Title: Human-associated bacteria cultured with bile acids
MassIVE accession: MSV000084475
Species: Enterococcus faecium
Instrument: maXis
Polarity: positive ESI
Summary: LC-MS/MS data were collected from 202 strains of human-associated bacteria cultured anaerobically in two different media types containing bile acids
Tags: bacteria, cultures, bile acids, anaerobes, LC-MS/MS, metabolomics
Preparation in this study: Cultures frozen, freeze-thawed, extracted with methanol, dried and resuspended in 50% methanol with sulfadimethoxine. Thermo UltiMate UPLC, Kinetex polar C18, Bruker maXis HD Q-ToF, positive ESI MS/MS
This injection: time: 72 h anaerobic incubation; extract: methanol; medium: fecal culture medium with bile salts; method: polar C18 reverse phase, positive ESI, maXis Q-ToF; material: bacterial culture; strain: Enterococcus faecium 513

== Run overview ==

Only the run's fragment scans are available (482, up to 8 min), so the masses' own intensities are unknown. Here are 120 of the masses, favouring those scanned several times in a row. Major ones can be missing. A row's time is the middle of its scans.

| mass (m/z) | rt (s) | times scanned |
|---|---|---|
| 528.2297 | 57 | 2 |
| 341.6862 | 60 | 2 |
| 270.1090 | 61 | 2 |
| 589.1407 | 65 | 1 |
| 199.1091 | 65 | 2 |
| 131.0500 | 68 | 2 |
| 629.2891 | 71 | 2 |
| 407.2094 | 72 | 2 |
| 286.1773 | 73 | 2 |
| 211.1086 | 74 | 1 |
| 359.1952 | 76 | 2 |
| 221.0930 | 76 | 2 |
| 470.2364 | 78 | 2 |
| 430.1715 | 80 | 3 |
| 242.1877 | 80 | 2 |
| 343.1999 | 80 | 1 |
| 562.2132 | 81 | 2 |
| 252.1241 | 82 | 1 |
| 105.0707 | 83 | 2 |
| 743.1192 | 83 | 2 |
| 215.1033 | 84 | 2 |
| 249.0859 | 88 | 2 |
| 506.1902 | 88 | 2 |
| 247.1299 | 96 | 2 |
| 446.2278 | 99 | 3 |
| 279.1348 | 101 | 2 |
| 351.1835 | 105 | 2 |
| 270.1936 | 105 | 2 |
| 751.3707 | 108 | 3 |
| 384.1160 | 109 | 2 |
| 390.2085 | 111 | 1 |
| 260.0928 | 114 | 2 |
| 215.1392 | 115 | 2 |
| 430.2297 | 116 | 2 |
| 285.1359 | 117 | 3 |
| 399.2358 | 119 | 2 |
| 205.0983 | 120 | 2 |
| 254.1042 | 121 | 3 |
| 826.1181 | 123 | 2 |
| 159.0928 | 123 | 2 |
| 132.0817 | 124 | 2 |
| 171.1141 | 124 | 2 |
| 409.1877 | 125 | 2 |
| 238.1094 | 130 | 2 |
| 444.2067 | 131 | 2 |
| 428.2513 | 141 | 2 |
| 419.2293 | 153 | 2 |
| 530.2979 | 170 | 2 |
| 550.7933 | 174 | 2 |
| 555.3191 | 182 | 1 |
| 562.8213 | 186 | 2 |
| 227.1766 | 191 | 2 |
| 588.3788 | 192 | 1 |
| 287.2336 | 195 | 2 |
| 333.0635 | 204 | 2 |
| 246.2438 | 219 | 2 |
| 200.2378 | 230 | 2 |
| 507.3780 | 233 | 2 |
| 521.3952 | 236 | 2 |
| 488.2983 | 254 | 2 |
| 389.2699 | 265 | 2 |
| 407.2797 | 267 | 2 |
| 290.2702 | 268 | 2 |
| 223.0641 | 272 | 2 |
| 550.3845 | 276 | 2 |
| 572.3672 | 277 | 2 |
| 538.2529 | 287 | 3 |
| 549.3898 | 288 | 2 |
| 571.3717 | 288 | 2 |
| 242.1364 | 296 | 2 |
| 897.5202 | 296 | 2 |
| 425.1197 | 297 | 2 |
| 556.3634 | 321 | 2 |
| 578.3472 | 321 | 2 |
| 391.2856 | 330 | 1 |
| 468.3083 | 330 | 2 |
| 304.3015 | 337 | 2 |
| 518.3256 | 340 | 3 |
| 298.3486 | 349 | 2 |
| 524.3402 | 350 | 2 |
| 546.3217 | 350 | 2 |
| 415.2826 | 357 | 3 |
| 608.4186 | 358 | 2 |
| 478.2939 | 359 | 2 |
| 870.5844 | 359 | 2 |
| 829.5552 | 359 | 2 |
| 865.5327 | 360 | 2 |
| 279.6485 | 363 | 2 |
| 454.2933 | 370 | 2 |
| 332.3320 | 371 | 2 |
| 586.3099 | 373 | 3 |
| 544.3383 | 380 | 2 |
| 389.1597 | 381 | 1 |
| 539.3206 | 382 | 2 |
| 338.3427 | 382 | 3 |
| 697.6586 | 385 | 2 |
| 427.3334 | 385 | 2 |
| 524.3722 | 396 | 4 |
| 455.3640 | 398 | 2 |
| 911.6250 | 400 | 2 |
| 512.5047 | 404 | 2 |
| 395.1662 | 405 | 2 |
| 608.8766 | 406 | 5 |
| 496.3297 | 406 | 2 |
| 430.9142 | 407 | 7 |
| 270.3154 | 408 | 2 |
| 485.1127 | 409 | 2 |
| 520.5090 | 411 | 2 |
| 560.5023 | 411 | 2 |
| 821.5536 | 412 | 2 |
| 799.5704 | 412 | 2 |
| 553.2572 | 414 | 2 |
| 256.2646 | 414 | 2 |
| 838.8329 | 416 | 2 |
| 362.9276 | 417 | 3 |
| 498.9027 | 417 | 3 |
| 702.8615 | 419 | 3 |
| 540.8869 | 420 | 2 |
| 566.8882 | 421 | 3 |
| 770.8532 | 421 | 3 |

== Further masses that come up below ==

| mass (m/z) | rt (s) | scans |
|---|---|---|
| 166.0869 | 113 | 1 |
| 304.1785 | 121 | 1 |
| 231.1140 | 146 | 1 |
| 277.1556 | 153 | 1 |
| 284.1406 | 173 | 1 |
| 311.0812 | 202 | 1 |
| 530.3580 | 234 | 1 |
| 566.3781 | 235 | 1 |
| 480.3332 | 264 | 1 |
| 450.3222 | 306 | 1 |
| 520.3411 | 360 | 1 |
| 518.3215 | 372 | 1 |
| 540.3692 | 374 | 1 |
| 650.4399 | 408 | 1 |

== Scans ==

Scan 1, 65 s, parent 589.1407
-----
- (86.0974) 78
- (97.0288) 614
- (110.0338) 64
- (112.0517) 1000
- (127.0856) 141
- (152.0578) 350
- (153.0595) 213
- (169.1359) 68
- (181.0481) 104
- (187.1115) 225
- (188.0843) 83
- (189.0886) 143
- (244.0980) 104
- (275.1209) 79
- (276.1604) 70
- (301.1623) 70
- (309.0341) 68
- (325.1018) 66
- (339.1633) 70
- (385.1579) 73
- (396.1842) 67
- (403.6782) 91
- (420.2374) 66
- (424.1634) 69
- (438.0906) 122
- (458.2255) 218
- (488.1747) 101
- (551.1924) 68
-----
Tentatively Nc1ccn(C2OC(COP(=O)(O)OC3C(CO)OC(n4cnc5c(=O)[nH]c(N)nc54)C3O)C(O)C2O)c(=O)n1 or a related isomer (C19H25N8O12P, [M+H]+). Confidence 0.50.
Candidates for C19H25N8O12P [M+H]+, with the chance of each: Nc1ccn(C2OC(COP(=O)(O)OC3C(CO)OC(n4cnc5c(=O)[nH]c(N)nc54)C3O)C(O)C2O)c(=O)n1: 0.34; Nc1ccn(C2OC(COP(=O)(O)OC3C(O)C(CO)OC3n3cnc4c(=O)[nH]c(N)nc43)C(O)C2O)c(=O)n1: 0.19; Nc1ccn(C2OC(CO)C(OP(=O)(O)OCC3OC(n4cnc5c(=O)[nH]c(N)nc54)C(O)C3O)C2O)c(=O)n1: 0.13; N=c1ccn(C2OC(CO)C(O)C2OP(=O)(O)OCC2OC(n3cnc4c(O)nc(=N)[nH]c43)C(O)C2O)c(O)n1: 0.05; N=C1N=C2C(N=CN2C2OC(CO)C(C(OP(=O)(O)O)C3OC(n4ccc(N)nc4=O)C(O)C3O)C2O)C(=O)N1: 0.04; none of these: 0.25
Peak assignments: m/z 152.0578 C5H6N5O+; m/z 112.0517 C4H6N3O+; m/z 97.0288 C5H5O2+; m/z 86.0974 C5H12N+

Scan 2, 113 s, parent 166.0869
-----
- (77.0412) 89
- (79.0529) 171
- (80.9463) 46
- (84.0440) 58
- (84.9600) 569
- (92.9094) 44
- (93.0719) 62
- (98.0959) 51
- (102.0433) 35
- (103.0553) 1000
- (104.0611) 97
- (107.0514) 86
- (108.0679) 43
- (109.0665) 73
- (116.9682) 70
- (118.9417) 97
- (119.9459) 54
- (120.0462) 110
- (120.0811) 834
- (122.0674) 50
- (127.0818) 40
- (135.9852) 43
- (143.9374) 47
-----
Likely Phenylalanine, NC(Cc1ccccc1)C(=O)O (C9H11NO2, [M+H]+). A better scan would help confirm this. Confidence 0.79.
Candidates for C9H11NO2 [M+H]+, with the chance of each: Phenylalanine, NC(Cc1ccccc1)C(=O)O: 0.79; none of these: 0.21
Peak assignments: m/z 120.0811 C8H10N+ phenylalanine immonium; m/z 120.0462 C7H6NO+ (C2H6O lost); m/z 109.0665 C7H9O+ (C2H3NO lost); m/z 103.0553 C8H7+ (CH5NO2 lost); m/z 84.0440 C4H6NO+ (C5H6O lost)

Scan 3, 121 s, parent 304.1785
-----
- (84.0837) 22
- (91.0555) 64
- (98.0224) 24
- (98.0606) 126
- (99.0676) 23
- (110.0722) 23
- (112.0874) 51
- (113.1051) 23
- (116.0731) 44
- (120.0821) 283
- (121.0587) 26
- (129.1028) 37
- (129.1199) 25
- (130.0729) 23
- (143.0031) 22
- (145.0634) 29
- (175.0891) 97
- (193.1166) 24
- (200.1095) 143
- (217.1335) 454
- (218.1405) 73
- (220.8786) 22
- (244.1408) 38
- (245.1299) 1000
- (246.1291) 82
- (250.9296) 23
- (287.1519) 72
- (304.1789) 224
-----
[M+H]+ of C15H21N5O2; probably N=C(N)NCCCC1NC(=O)C(Cc2ccccc2)NC1=O or a near isomer. Confidence 0.73.
Peak assignments: m/z 304.1789 precursor; m/z 287.1519 C15H19N4O2+ (NH3 lost); m/z 245.1299 C14H17N2O2+ (CH5N3 lost); m/z 218.1405 C11H16N5+ (C4H6O2 lost); m/z 200.1095 C13H14NO+; m/z 120.0821 C8H10N+; m/z 112.0874 C5H10N3+; m/z 98.0606 C5H8NO+; m/z 91.0555 C7H7+

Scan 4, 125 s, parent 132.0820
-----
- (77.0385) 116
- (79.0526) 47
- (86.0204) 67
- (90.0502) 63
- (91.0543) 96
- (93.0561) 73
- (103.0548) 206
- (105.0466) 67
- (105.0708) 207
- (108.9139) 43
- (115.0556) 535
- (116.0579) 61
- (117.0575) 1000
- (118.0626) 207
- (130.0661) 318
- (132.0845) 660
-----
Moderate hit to Methyl indole, Cc1cc2ccccc2[nH]1; C9H9N as [M+H]+. The formula is firmer than the structure. The spectrum does not separate it from 3-metylindole (Cc1c[nH]c2ccccc12). Class: Organoheterocyclic compounds / Indoles and derivatives.
Peak assignments: m/z 117.0575 C8H7N+•; m/z 115.0556 C9H7+ (NH3 lost); m/z 105.0708 C8H9+ (HCN lost); m/z 91.0543 C7H7+ (C2H3N lost)

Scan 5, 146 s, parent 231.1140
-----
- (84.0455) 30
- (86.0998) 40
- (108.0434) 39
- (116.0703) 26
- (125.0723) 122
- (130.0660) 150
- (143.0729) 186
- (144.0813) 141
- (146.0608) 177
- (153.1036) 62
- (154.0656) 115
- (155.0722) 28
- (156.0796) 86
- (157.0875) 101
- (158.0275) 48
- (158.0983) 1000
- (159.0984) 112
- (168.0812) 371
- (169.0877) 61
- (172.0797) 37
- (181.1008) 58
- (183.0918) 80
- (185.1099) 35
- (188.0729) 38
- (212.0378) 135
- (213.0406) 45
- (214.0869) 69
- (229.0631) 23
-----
C13H14N2O2, [M+H]+: Tetrahydroharman-3-carboxylic acid or an isomer (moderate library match). CC1NC(C(=O)O)Cc2c1[nH]c1ccccc21.
Peak assignments: m/z 214.0869 C13H12NO2+ (NH3 lost); m/z 188.0729 C11H10NO2+ (C2H5N lost); m/z 168.0812 C12H10N+ (CH5NO2 lost); m/z 158.0983 C11H12N+ (C2H3NO2 lost); m/z 154.0656 C11H8N+ (C2H7NO2 lost); m/z 146.0608 C9H8NO+ (C4H7NO lost); m/z 144.0813 C10H10N+ (C3H5NO2 lost); m/z 143.0729 C10H9N+•; m/z 130.0660 C9H8N+

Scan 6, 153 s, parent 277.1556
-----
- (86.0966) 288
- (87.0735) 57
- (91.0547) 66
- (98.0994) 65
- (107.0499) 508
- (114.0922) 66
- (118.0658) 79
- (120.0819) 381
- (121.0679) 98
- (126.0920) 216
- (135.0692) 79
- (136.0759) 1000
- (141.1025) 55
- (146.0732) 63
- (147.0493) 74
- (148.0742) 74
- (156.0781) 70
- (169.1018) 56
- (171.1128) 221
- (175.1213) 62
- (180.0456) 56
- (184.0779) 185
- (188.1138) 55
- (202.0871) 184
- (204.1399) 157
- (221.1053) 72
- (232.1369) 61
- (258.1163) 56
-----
Tentatively Cyclo(Tyr-Leu), CC(C)CC1NC(=O)C(Cc2ccc(O)cc2)NC1=O or a related isomer (C15H20N2O3, [M+H]+). Confidence 0.55.
Peak assignments: m/z 204.1399 C13H18NO+ (C2H3NO2 lost); m/z 202.0871 C12H12NO2+ (C3H9NO lost); m/z 184.0779 C12H10NO+; m/z 171.1128 C8H15N2O2+; m/z 169.1018 C13H13+; m/z 141.1025 C7H13N2O+; m/z 136.0759 C8H10NO+; m/z 126.0920 C7H12NO+; m/z 120.0819 C8H10N+; m/z 118.0658 C8H8N+; m/z 114.0922 C6H12NO+; m/z 107.0499 C7H7O+; m/z 91.0547 C7H7+; m/z 86.0966 C5H12N+

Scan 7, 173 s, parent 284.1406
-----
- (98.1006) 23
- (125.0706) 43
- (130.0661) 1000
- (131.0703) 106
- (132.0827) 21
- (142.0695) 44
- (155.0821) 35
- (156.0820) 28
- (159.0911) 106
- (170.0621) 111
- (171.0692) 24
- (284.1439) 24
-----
C16H17N3O2, seen as [M+H]+. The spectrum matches cyclo(L-Trp-L-Pro), O=C1NC(Cc2c[nH]c3ccccc23)C(=O)N2CCCC12 (MSI level 2).
Peak assignments: m/z 284.1439 precursor; m/z 170.0621 C11H8NO+; m/z 155.0821 C7H11N2O2+ from *C1NC(=O)C2CCCN2C1=O; m/z 132.0827 C9H10N+ from *Cc1c[nH]c2ccccc12; m/z 130.0661 C9H8N+ indolylmethyl (quinolinium); m/z 125.0706 C6H9N2O+

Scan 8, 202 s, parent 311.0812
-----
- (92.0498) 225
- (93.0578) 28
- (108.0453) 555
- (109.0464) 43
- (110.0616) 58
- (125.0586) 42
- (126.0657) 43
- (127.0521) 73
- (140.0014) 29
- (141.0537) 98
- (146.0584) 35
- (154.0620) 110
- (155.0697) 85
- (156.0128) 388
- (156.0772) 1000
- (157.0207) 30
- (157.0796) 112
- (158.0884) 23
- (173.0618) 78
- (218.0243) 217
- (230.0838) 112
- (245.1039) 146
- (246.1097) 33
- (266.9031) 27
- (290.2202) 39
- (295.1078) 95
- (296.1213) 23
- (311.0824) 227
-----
C12H14N4O4S, [M+H]+: Sulfadimethoxine or an isomer (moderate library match). N(c1cc(OC)nc(OC)n1)S(=O)(=O)c1ccc(N)cc1 The isomer Sulfadoxine (COc1ncnc(NS(=O)(=O)c2ccc(N)cc2)c1OC) fits about as well. Compound class: Benzenoids / Benzene and substituted derivatives.
Peak assignments: m/z 311.0824 precursor; m/z 245.1039 C12H13N4O2+ (H2O2S lost); m/z 218.0243 C6H8N3O4S+ (C6H7N lost); m/z 156.0772 C6H10N3O2+; m/z 156.0128 C6H6NO2S+; m/z 154.0620 C6H8N3O2+; m/z 127.0521 C5H7N2O2+; m/z 110.0616 C6H8NO+; m/z 108.0453 C6H6NO+; m/z 92.0498 C6H6N+

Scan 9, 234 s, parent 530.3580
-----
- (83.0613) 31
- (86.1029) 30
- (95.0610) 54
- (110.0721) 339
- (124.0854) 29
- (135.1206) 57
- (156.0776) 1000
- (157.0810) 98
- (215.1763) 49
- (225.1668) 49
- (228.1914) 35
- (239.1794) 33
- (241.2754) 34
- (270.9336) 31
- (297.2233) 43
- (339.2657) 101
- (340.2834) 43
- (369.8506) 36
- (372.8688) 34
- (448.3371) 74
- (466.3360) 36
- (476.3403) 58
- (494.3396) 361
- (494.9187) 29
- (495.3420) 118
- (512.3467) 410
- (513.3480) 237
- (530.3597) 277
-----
[M+H]+ of C30H47N3O5; probably His-DCA, CC(CCC(=O)NC(Cc1cnc[nH]1)C(=O)O)C1CCC2C3CCC4CC(O)CCC4(C)C3CC(O)C12C or a near isomer. Confidence 0.72. Class: Steroids and steroid derivatives.
Peak assignments: m/z 530.3597 precursor; m/z 494.3396 C30H44N3O3+ (2 H2O lost); m/z 476.3403 C28H46NO5+ (C2H2N2 lost); m/z 448.3371 C29H42N3O+; m/z 339.2657 C19H35N2O3+; m/z 297.2233 C21H29O+; m/z 225.1668 C17H21+; m/z 215.1763 C11H23N2O2+; m/z 156.0776 C6H10N3O2+; m/z 110.0721 C5H8N3+; m/z 95.0610 C5H7N2+

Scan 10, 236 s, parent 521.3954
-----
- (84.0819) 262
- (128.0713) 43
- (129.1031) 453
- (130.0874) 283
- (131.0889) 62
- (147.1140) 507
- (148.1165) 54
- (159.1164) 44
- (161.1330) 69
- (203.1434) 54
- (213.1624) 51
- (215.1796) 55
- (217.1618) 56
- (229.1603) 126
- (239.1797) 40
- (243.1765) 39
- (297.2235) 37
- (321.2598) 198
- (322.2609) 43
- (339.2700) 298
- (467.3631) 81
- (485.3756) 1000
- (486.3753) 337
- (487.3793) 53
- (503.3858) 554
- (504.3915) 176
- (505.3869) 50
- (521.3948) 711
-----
C30H52N2O5, seen as [M+H]+. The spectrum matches Lys-DCA, CC(CCC(=O)NC(CCCCN)C(=O)O)C1CCC2C3CCC4CC(O)CCC4(C)C3CC(O)C12C (MSI level 2). Alternative with the same formula: Lys-CDCA (CC(CCC(=O)NC(CCCCN)C(=O)O)C1CCC2C3C(O)CC4CC(O)CCC4(C)C3CCC12C).
Peak assignments: m/z 521.3948 precursor; m/z 503.3858 C30H51N2O4+ (H2O lost); m/z 485.3756 C30H49N2O3+ (2 H2O lost); m/z 243.1765 C17H23O+; m/z 239.1797 C18H23+; m/z 229.1603 C16H21O+; m/z 215.1796 C16H23+; m/z 213.1624 C11H21N2O2+; m/z 203.1434 C14H19O+; m/z 161.1330 C12H17+; m/z 147.1140 C6H15N2O2+; m/z 130.0874 C6H12NO2+; m/z 129.1031 C6H13N2O+; m/z 128.0713 C6H10NO2+; m/z 84.0819 C5H10N+

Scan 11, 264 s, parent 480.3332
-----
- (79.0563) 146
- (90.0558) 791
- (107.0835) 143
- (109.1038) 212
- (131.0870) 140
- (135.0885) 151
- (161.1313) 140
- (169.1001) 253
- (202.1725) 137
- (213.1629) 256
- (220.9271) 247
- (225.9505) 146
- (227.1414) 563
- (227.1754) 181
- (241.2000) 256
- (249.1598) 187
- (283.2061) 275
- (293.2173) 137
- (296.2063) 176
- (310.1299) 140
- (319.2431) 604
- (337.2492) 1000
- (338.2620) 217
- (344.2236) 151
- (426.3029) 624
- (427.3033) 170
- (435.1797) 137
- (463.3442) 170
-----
Tentatively Ala-CA, CC(NC(=O)CCC(C)C1CCC2C3C(O)CC4CC(O)CCC4(C)C3CC(O)C12C)C(=O)O or a related isomer (C27H45NO6, [M+H]+).

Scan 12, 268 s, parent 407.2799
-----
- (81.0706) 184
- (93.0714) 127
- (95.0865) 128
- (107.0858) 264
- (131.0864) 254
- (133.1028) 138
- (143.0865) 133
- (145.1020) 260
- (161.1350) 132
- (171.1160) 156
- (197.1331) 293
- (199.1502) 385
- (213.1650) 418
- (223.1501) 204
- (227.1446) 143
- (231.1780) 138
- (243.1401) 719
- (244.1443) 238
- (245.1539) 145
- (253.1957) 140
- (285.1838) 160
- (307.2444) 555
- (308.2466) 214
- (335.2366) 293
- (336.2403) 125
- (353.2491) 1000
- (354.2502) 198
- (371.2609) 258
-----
[M+H]+ of C24H38O5. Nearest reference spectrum 3-alpha-7-beta-12-keto, C(=O)(O)CCC(C)C1CCC2C3C(O)CC4CC(O)CCC4(C)C3CC(=O)C12C; the fit is partial, so an isomer is as likely. Class: Lipids and lipid-like molecules / Steroids and steroid derivatives.
Peak assignments: m/z 371.2609 C24H35O3+ (2 H2O lost); m/z 353.2491 C24H33O2+ (3 H2O lost); m/z 307.2444 C23H31+; m/z 245.1539 C16H21O2+; m/z 213.1650 C16H21+; m/z 199.1502 C15H19+; m/z 197.1331 C15H17+; m/z 145.1020 C11H13+; m/z 143.0865 C11H11+; m/z 133.1028 C10H13+; m/z 131.0864 C10H11+; m/z 107.0858 C8H11+; m/z 95.0865 C7H11+; m/z 93.0714 C7H9+; m/z 81.0706 C6H9+

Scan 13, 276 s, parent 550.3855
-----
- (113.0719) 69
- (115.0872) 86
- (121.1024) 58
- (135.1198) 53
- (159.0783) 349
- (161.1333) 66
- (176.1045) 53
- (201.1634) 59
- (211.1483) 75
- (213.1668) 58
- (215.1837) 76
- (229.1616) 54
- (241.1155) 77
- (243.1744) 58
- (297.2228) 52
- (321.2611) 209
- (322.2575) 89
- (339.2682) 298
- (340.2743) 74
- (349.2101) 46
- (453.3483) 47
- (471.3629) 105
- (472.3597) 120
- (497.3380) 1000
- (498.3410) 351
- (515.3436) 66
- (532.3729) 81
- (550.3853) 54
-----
Putatively Citrulline-DCA (C30H51N3O6, [M+H]+): CC(CCC(=O)NC(CCCNC(N)=O)C(=O)O)C1CCC2C3CCC4CC(O)CCC4(C)C3CC(O)C12C Alternative with the same formula: Citrulline-UDCA (CC(CCC(=O)NC(CCCNC(N)=O)C(=O)O)C1CCC2C3C(O)CC4CC(O)CCC4(C)C3CCC12C).
Peak assignments: m/z 550.3853 precursor; m/z 497.3380 C30H45N2O4+ (2 H2O + NH3 lost); m/z 472.3597 C28H46N3O3+ (C2H6O3 lost); m/z 471.3629 C29H47N2O3+ (CH5NO3 lost); m/z 453.3483 C29H45N2O2+; m/z 297.2228 C21H29O+; m/z 229.1616 C16H21O+; m/z 211.1483 C16H19+; m/z 176.1045 C6H14N3O3+; m/z 161.1333 C12H17+; m/z 159.0783 C6H11N2O3+; m/z 121.1024 C9H13+; m/z 115.0872 C5H11N2O+; m/z 113.0719 C5H9N2O+

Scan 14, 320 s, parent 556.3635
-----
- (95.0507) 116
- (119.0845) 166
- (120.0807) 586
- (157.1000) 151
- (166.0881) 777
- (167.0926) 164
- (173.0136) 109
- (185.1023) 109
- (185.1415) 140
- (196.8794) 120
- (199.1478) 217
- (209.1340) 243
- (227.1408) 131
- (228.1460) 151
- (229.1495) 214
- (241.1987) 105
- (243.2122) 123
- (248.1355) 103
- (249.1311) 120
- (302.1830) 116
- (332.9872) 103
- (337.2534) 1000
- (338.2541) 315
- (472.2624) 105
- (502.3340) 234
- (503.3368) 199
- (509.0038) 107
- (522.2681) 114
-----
[M+H]+ of C33H49NO6; probably Phe-CA, CC(CCC(=O)NC(Cc1ccccc1)C(=O)O)C1CCC2C3C(O)CC4CC(O)CCC4(C)C3CC(O)C12C or a near isomer. Confidence 0.84. Class: Steroids and steroid derivatives.
Candidates for C33H49NO6 [M+H]+, with the chance of each: Phe-CA, CC(CCC(=O)NC(Cc1ccccc1)C(=O)O)C1CCC2C3C(O)CC4CC(O)CCC4(C)C3CC(O)C12C: 0.40; none of these: 0.60
Peak assignments: m/z 503.3368 C30H47O6+ (C3H3N lost); m/z 502.3340 C33H44NO3+ (3 H2O lost); m/z 337.2534 C24H33O+; m/z 243.2122 C18H27+; m/z 209.1340 C16H17+; m/z 166.0881 C9H12NO2+; m/z 120.0807 C8H10N+; m/z 95.0507 C6H7O+

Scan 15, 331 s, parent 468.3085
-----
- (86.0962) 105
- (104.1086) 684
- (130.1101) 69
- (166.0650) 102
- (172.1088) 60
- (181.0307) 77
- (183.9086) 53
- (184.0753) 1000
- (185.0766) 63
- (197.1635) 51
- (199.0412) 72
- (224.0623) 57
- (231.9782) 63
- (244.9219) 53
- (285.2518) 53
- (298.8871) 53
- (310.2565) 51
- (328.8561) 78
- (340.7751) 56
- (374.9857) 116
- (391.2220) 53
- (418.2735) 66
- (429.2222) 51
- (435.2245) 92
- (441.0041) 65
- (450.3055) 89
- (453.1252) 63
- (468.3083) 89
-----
LPC 14:0, C22H46NO7P, [M+H]+; lysophosphatidylcholine by its class-specific fragments.
Peak assignments: m/z 468.3083 precursor; m/z 418.2735 C21H41NO5P+; m/z 184.0753 C5H15NO4P+; m/z 104.1086 C5H14NO+; m/z 86.0962 C5H12N+

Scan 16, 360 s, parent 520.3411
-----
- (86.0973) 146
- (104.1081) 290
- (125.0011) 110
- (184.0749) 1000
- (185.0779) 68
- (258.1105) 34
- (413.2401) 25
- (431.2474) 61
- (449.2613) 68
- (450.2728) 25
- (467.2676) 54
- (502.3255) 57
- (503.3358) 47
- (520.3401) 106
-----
[M+H]+ of LPC 18:2, C26H50NO7P (rule-based lipid annotation).
Peak assignments: m/z 520.3401 precursor; m/z 184.0749 C5H15NO4P+; m/z 125.0011 C2H6O4P+; m/z 104.1081 C5H14NO+; m/z 86.0973 C5H12N+

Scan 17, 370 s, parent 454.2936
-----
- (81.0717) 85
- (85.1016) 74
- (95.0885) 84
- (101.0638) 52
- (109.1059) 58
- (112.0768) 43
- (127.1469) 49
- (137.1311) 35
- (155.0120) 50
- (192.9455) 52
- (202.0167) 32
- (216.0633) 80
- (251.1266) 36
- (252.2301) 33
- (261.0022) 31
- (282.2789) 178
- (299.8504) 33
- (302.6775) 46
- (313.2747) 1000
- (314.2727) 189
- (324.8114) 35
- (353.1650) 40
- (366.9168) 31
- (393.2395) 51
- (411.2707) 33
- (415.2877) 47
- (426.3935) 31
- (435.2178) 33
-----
Lipid: LPE 16:0 (C21H44NO7P, [M+H]+). Branching and the place of the chain on the backbone are not determined.
Peak assignments: m/z 314.2727 C18H36NO3+; m/z 313.2747 C19H37O3+; m/z 216.0633 C5H15NO6P+; m/z 155.0120 C3H8O5P+; m/z 112.0768 C6H10NO+; m/z 85.1016 C6H13+

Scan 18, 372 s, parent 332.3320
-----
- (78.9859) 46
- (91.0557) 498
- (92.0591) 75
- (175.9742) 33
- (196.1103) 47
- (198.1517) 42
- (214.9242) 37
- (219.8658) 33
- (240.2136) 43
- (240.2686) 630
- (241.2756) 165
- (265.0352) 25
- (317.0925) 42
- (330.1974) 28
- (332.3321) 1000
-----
Tentatively Benzyl-dimethyl-tetradecylammonium, CCCCCCCCCCCCCC[N+](C)(C)Cc1ccccc1 or a related isomer (C23H42N, [M]+). A better scan would help confirm this. Confidence 0.59.
Peak assignments: m/z 332.3321 precursor; m/z 240.2686 C16H34N+ (C7H8 lost); m/z 91.0557 C7H7+

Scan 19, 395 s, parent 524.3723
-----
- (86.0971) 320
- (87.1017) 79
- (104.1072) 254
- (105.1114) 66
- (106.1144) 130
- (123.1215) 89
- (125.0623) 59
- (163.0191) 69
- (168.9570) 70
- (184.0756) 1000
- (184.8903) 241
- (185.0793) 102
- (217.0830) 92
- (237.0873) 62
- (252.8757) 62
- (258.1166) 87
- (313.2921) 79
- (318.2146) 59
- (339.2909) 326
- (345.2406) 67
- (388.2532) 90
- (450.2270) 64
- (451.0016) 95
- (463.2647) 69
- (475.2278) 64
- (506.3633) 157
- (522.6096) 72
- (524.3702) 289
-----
Fragments are those of a lysophosphatidylcholine. Mass fits LPC 18:0, C26H54NO7P, as [M+H]+.
Peak assignments: m/z 524.3702 precursor; m/z 506.3633 C26H53NO6P+ (H2O lost); m/z 339.2909 C21H39O3+; m/z 313.2921 C23H37+; m/z 104.1072 C5H14NO+; m/z 86.0971 C5H12N+

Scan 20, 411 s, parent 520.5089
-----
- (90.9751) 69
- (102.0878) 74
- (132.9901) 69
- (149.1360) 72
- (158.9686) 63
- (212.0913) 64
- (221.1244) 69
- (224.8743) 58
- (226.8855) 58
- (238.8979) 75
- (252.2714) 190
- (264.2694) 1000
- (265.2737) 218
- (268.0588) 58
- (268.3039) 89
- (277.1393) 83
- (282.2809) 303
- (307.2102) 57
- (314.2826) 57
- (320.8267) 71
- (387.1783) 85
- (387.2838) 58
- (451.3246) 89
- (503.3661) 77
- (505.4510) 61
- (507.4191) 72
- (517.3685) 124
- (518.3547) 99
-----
[M+H-H2O]+ of Cer 18:1;O2/16:0, C34H67NO3 (rule-based lipid annotation). Double-bond positions are not determined.
Peak assignments: m/z 282.2809 C18H36NO+; m/z 264.2694 C18H34N+; m/z 252.2714 C17H34N+

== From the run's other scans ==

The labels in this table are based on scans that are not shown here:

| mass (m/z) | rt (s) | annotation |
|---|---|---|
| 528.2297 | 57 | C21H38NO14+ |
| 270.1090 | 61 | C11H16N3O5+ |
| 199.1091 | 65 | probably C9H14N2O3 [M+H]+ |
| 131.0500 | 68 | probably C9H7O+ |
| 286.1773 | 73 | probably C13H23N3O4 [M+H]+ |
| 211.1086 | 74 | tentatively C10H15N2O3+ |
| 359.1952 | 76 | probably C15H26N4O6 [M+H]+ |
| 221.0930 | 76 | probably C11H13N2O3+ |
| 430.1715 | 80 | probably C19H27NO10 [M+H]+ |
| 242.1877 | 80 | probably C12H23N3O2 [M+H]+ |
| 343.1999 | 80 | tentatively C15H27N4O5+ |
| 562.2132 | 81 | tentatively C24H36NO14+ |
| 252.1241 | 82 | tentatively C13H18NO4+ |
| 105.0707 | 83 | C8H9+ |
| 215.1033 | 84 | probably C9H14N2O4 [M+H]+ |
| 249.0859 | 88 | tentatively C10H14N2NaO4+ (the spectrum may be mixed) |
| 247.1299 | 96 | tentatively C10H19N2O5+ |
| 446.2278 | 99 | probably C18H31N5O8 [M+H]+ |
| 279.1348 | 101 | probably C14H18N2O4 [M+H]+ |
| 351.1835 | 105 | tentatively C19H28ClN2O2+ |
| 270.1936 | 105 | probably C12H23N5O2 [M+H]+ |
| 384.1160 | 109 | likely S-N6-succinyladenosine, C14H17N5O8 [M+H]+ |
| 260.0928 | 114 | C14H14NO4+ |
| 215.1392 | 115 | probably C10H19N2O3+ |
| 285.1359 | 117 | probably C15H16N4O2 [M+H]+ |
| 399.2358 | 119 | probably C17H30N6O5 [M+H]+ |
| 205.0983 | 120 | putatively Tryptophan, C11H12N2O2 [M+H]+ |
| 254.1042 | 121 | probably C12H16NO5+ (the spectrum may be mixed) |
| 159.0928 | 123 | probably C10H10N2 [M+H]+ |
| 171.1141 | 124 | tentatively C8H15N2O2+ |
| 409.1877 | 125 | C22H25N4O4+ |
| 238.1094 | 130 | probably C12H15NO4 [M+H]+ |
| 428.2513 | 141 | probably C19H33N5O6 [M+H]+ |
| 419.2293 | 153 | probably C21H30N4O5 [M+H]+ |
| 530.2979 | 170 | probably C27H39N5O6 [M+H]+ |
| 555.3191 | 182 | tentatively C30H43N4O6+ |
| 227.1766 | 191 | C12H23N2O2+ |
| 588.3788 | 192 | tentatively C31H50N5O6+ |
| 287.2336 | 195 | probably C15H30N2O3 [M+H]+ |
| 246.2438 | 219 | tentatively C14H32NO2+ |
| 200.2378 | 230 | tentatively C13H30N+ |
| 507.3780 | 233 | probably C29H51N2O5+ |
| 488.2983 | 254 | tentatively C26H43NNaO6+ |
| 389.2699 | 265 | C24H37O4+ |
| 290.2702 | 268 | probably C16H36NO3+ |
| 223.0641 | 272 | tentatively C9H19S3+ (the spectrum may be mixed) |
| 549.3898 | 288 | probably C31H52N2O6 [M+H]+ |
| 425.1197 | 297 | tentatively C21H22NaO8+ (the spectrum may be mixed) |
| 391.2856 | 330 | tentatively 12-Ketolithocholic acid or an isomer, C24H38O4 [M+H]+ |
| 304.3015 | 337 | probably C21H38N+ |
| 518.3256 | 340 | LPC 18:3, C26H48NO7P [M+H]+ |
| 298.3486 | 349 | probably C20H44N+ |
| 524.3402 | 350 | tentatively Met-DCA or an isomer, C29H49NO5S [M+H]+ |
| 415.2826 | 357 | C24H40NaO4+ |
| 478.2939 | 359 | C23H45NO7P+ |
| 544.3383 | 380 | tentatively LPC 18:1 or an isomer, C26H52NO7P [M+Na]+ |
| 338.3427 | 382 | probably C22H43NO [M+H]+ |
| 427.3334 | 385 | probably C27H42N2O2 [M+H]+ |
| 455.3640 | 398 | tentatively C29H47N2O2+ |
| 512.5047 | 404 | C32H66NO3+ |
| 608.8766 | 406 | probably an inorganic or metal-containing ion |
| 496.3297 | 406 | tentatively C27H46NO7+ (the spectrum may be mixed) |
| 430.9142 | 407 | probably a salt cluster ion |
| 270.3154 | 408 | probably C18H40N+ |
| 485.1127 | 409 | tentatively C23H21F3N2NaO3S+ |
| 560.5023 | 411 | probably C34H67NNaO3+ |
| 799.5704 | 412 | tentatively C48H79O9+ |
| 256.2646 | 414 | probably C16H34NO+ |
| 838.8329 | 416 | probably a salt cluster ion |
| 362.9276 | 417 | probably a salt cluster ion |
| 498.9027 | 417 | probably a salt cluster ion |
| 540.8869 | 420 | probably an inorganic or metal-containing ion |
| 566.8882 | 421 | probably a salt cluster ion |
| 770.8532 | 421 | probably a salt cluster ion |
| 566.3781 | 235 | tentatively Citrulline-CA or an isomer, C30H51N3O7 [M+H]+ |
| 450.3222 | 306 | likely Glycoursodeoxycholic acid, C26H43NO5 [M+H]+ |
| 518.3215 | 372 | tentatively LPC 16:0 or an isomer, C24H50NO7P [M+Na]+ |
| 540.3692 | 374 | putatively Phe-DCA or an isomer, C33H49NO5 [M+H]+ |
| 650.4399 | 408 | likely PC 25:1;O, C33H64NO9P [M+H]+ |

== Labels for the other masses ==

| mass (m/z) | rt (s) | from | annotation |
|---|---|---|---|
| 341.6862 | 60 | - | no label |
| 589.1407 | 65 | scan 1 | tentatively Nc1ccn(C2OC(COP(=O)(O)OC3C(CO)OC(n4cnc5c(=O)[nH]c(N)nc54)C3O)C(O)C2O)c(=O)n1 or an isomer, C19H25N8O12P [M+H]+ |
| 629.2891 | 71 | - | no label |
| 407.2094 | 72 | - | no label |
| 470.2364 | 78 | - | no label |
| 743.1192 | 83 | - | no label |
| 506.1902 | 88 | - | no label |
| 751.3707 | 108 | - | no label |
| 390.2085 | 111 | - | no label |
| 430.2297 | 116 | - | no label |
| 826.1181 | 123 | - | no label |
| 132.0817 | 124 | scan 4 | tentatively Methyl indole or an isomer, C9H9N [M+H]+ |
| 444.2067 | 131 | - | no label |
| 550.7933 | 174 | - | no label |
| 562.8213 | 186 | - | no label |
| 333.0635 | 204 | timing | probably [M+Na]+ of the molecule that gives 311.0812 (tentatively Sulfadimethoxine or an isomer), often an added standard |
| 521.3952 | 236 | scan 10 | putatively Lys-DCA or an isomer, C30H52N2O5 [M+H]+ |
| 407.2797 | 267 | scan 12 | tentatively 3-alpha-7-beta-12-keto or an isomer, C24H38O5 [M+H]+ |
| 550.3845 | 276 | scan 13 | putatively Citrulline-DCA or an isomer, C30H51N3O6 [M+H]+ |
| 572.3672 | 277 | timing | probably [M+Na]+ of the molecule that gives 550.3845 (putatively Citrulline-DCA or an isomer) |
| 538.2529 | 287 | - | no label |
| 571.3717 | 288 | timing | probably [M+Na]+ of the molecule that gives 549.3898 (C31H52N2O6) |
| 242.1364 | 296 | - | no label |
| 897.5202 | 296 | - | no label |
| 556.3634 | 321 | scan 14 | likely Phe-CA or an isomer, C33H49NO6 [M+H]+ |
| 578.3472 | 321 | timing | probably [M+Na]+ of the molecule that gives 556.3634 (likely Phe-CA or an isomer) |
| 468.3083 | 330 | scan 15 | LPC 14:0, C22H46NO7P [M+H]+ |
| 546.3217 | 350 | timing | probably [M+Na]+ of the molecule that gives 524.3402 (tentatively Met-DCA or an isomer) |
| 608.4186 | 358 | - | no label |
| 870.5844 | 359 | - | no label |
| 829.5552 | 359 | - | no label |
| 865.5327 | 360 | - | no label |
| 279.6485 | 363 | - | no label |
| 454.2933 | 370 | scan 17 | LPE 16:0, C21H44NO7P [M+H]+ |
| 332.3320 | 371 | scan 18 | tentatively Benzyl-dimethyl-tetradecylammonium or an isomer, C23H42N [M]+, usually a lab contaminant |
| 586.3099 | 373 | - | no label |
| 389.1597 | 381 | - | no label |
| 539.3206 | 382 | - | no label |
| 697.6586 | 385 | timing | probably [2M+Na]+ of the molecule that gives 338.3427 (C22H43NO) |
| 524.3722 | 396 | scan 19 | LPC 18:0, C26H54NO7P [M+H]+ |
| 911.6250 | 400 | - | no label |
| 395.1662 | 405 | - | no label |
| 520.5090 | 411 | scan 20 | Cer 18:1;O2/16:0, C34H67NO3 [M+H-H2O]+ |
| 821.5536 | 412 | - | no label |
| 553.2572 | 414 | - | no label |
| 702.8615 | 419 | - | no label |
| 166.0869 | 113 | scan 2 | likely Phenylalanine, C9H11NO2 [M+H]+ |
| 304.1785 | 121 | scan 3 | likely N=C(N)NCCCC1NC(=O)C(Cc2ccccc2)NC1=O or an isomer, C15H21N5O2 [M+H]+ |
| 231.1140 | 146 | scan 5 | tentatively Tetrahydroharman-3-carboxylic acid or an isomer, C13H14N2O2 [M+H]+ |
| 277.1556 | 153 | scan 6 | tentatively Cyclo(Tyr-Leu) or an isomer, C15H20N2O3 [M+H]+ |
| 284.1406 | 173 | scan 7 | putatively cyclo(L-Trp-L-Pro), C16H17N3O2 [M+H]+ |
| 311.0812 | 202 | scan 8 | tentatively Sulfadimethoxine or an isomer, C12H14N4O4S [M+H]+, often an added standard |
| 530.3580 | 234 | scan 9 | likely His-DCA or an isomer, C30H47N3O5 [M+H]+ |
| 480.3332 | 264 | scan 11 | tentatively Ala-CA or an isomer, C27H45NO6 [M+H]+ |
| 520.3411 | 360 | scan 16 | LPC 18:2, C26H50NO7P [M+H]+ |

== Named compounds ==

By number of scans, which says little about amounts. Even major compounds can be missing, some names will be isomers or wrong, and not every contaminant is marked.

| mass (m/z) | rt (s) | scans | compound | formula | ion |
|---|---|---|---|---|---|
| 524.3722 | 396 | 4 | LPC 18:0 | C26H54NO7P | [M+H]+ |
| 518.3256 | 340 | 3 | LPC 18:3 | C26H48NO7P | [M+H]+ |
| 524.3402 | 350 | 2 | tentatively Met-DCA or an isomer | C29H49NO5S | [M+H]+ |
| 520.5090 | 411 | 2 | Cer 18:1;O2/16:0 | C34H67NO3 | [M+H-H2O]+ |
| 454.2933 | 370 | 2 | LPE 16:0 | C21H44NO7P | [M+H]+ |
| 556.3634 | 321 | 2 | likely Phe-CA or an isomer | C33H49NO6 | [M+H]+ |
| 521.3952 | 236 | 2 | putatively Lys-DCA or an isomer | C30H52N2O5 | [M+H]+ |
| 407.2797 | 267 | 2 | tentatively 3-alpha-7-beta-12-keto or an isomer | C24H38O5 | [M+H]+ |
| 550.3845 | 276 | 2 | putatively Citrulline-DCA or an isomer | C30H51N3O6 | [M+H]+ |
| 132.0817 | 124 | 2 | tentatively Methyl indole or an isomer | C9H9N | [M+H]+ |
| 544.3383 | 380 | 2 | tentatively LPC 18:1 or an isomer | C26H52NO7P | [M+Na]+ |
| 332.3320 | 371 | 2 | tentatively Benzyl-dimethyl-tetradecylammonium or an isomer, usually a lab contaminant | C23H42N | [M]+ |
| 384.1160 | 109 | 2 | likely S-N6-succinyladenosine | C14H17N5O8 | [M+H]+ |
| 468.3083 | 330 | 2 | LPC 14:0 | C22H46NO7P | [M+H]+ |
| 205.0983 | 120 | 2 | putatively Tryptophan | C11H12N2O2 | [M+H]+ |
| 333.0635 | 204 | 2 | tentatively Sulfadimethoxine or an isomer, often an added standard | C12H14N4O4S | probably [M+Na]+ |
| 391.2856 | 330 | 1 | tentatively 12-Ketolithocholic acid or an isomer | C24H38O4 | [M+H]+ |
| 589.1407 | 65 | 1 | tentatively Nc1ccn(C2OC(COP(=O)(O)OC3C(CO)OC(n4cnc5c(=O)[nH]c(N)nc54)C3O)C(O)C2O)c(=O)n1 or an isomer | C19H25N8O12P | [M+H]+ |
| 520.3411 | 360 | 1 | LPC 18:2 | C26H50NO7P | [M+H]+ |
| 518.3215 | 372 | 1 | tentatively LPC 16:0 or an isomer | C24H50NO7P | [M+Na]+ |
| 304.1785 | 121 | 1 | likely N=C(N)NCCCC1NC(=O)C(Cc2ccccc2)NC1=O or an isomer | C15H21N5O2 | [M+H]+ |
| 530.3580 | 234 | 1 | likely His-DCA or an isomer | C30H47N3O5 | [M+H]+ |
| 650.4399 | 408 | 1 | likely PC 25:1;O | C33H64NO9P | [M+H]+ |
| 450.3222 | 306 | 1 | likely Glycoursodeoxycholic acid | C26H43NO5 | [M+H]+ |
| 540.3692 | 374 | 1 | putatively Phe-DCA or an isomer | C33H49NO5 | [M+H]+ |
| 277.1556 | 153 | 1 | tentatively Cyclo(Tyr-Leu) or an isomer | C15H20N2O3 | [M+H]+ |
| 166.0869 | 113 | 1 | likely Phenylalanine | C9H11NO2 | [M+H]+ |
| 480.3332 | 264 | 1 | tentatively Ala-CA or an isomer | C27H45NO6 | [M+H]+ |
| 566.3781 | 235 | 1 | tentatively Citrulline-CA or an isomer | C30H51N3O7 | [M+H]+ |
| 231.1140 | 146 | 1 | tentatively Tetrahydroharman-3-carboxylic acid or an isomer | C13H14N2O2 | [M+H]+ |
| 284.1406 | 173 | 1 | putatively cyclo(L-Trp-L-Pro) | C16H17N3O2 | [M+H]+ |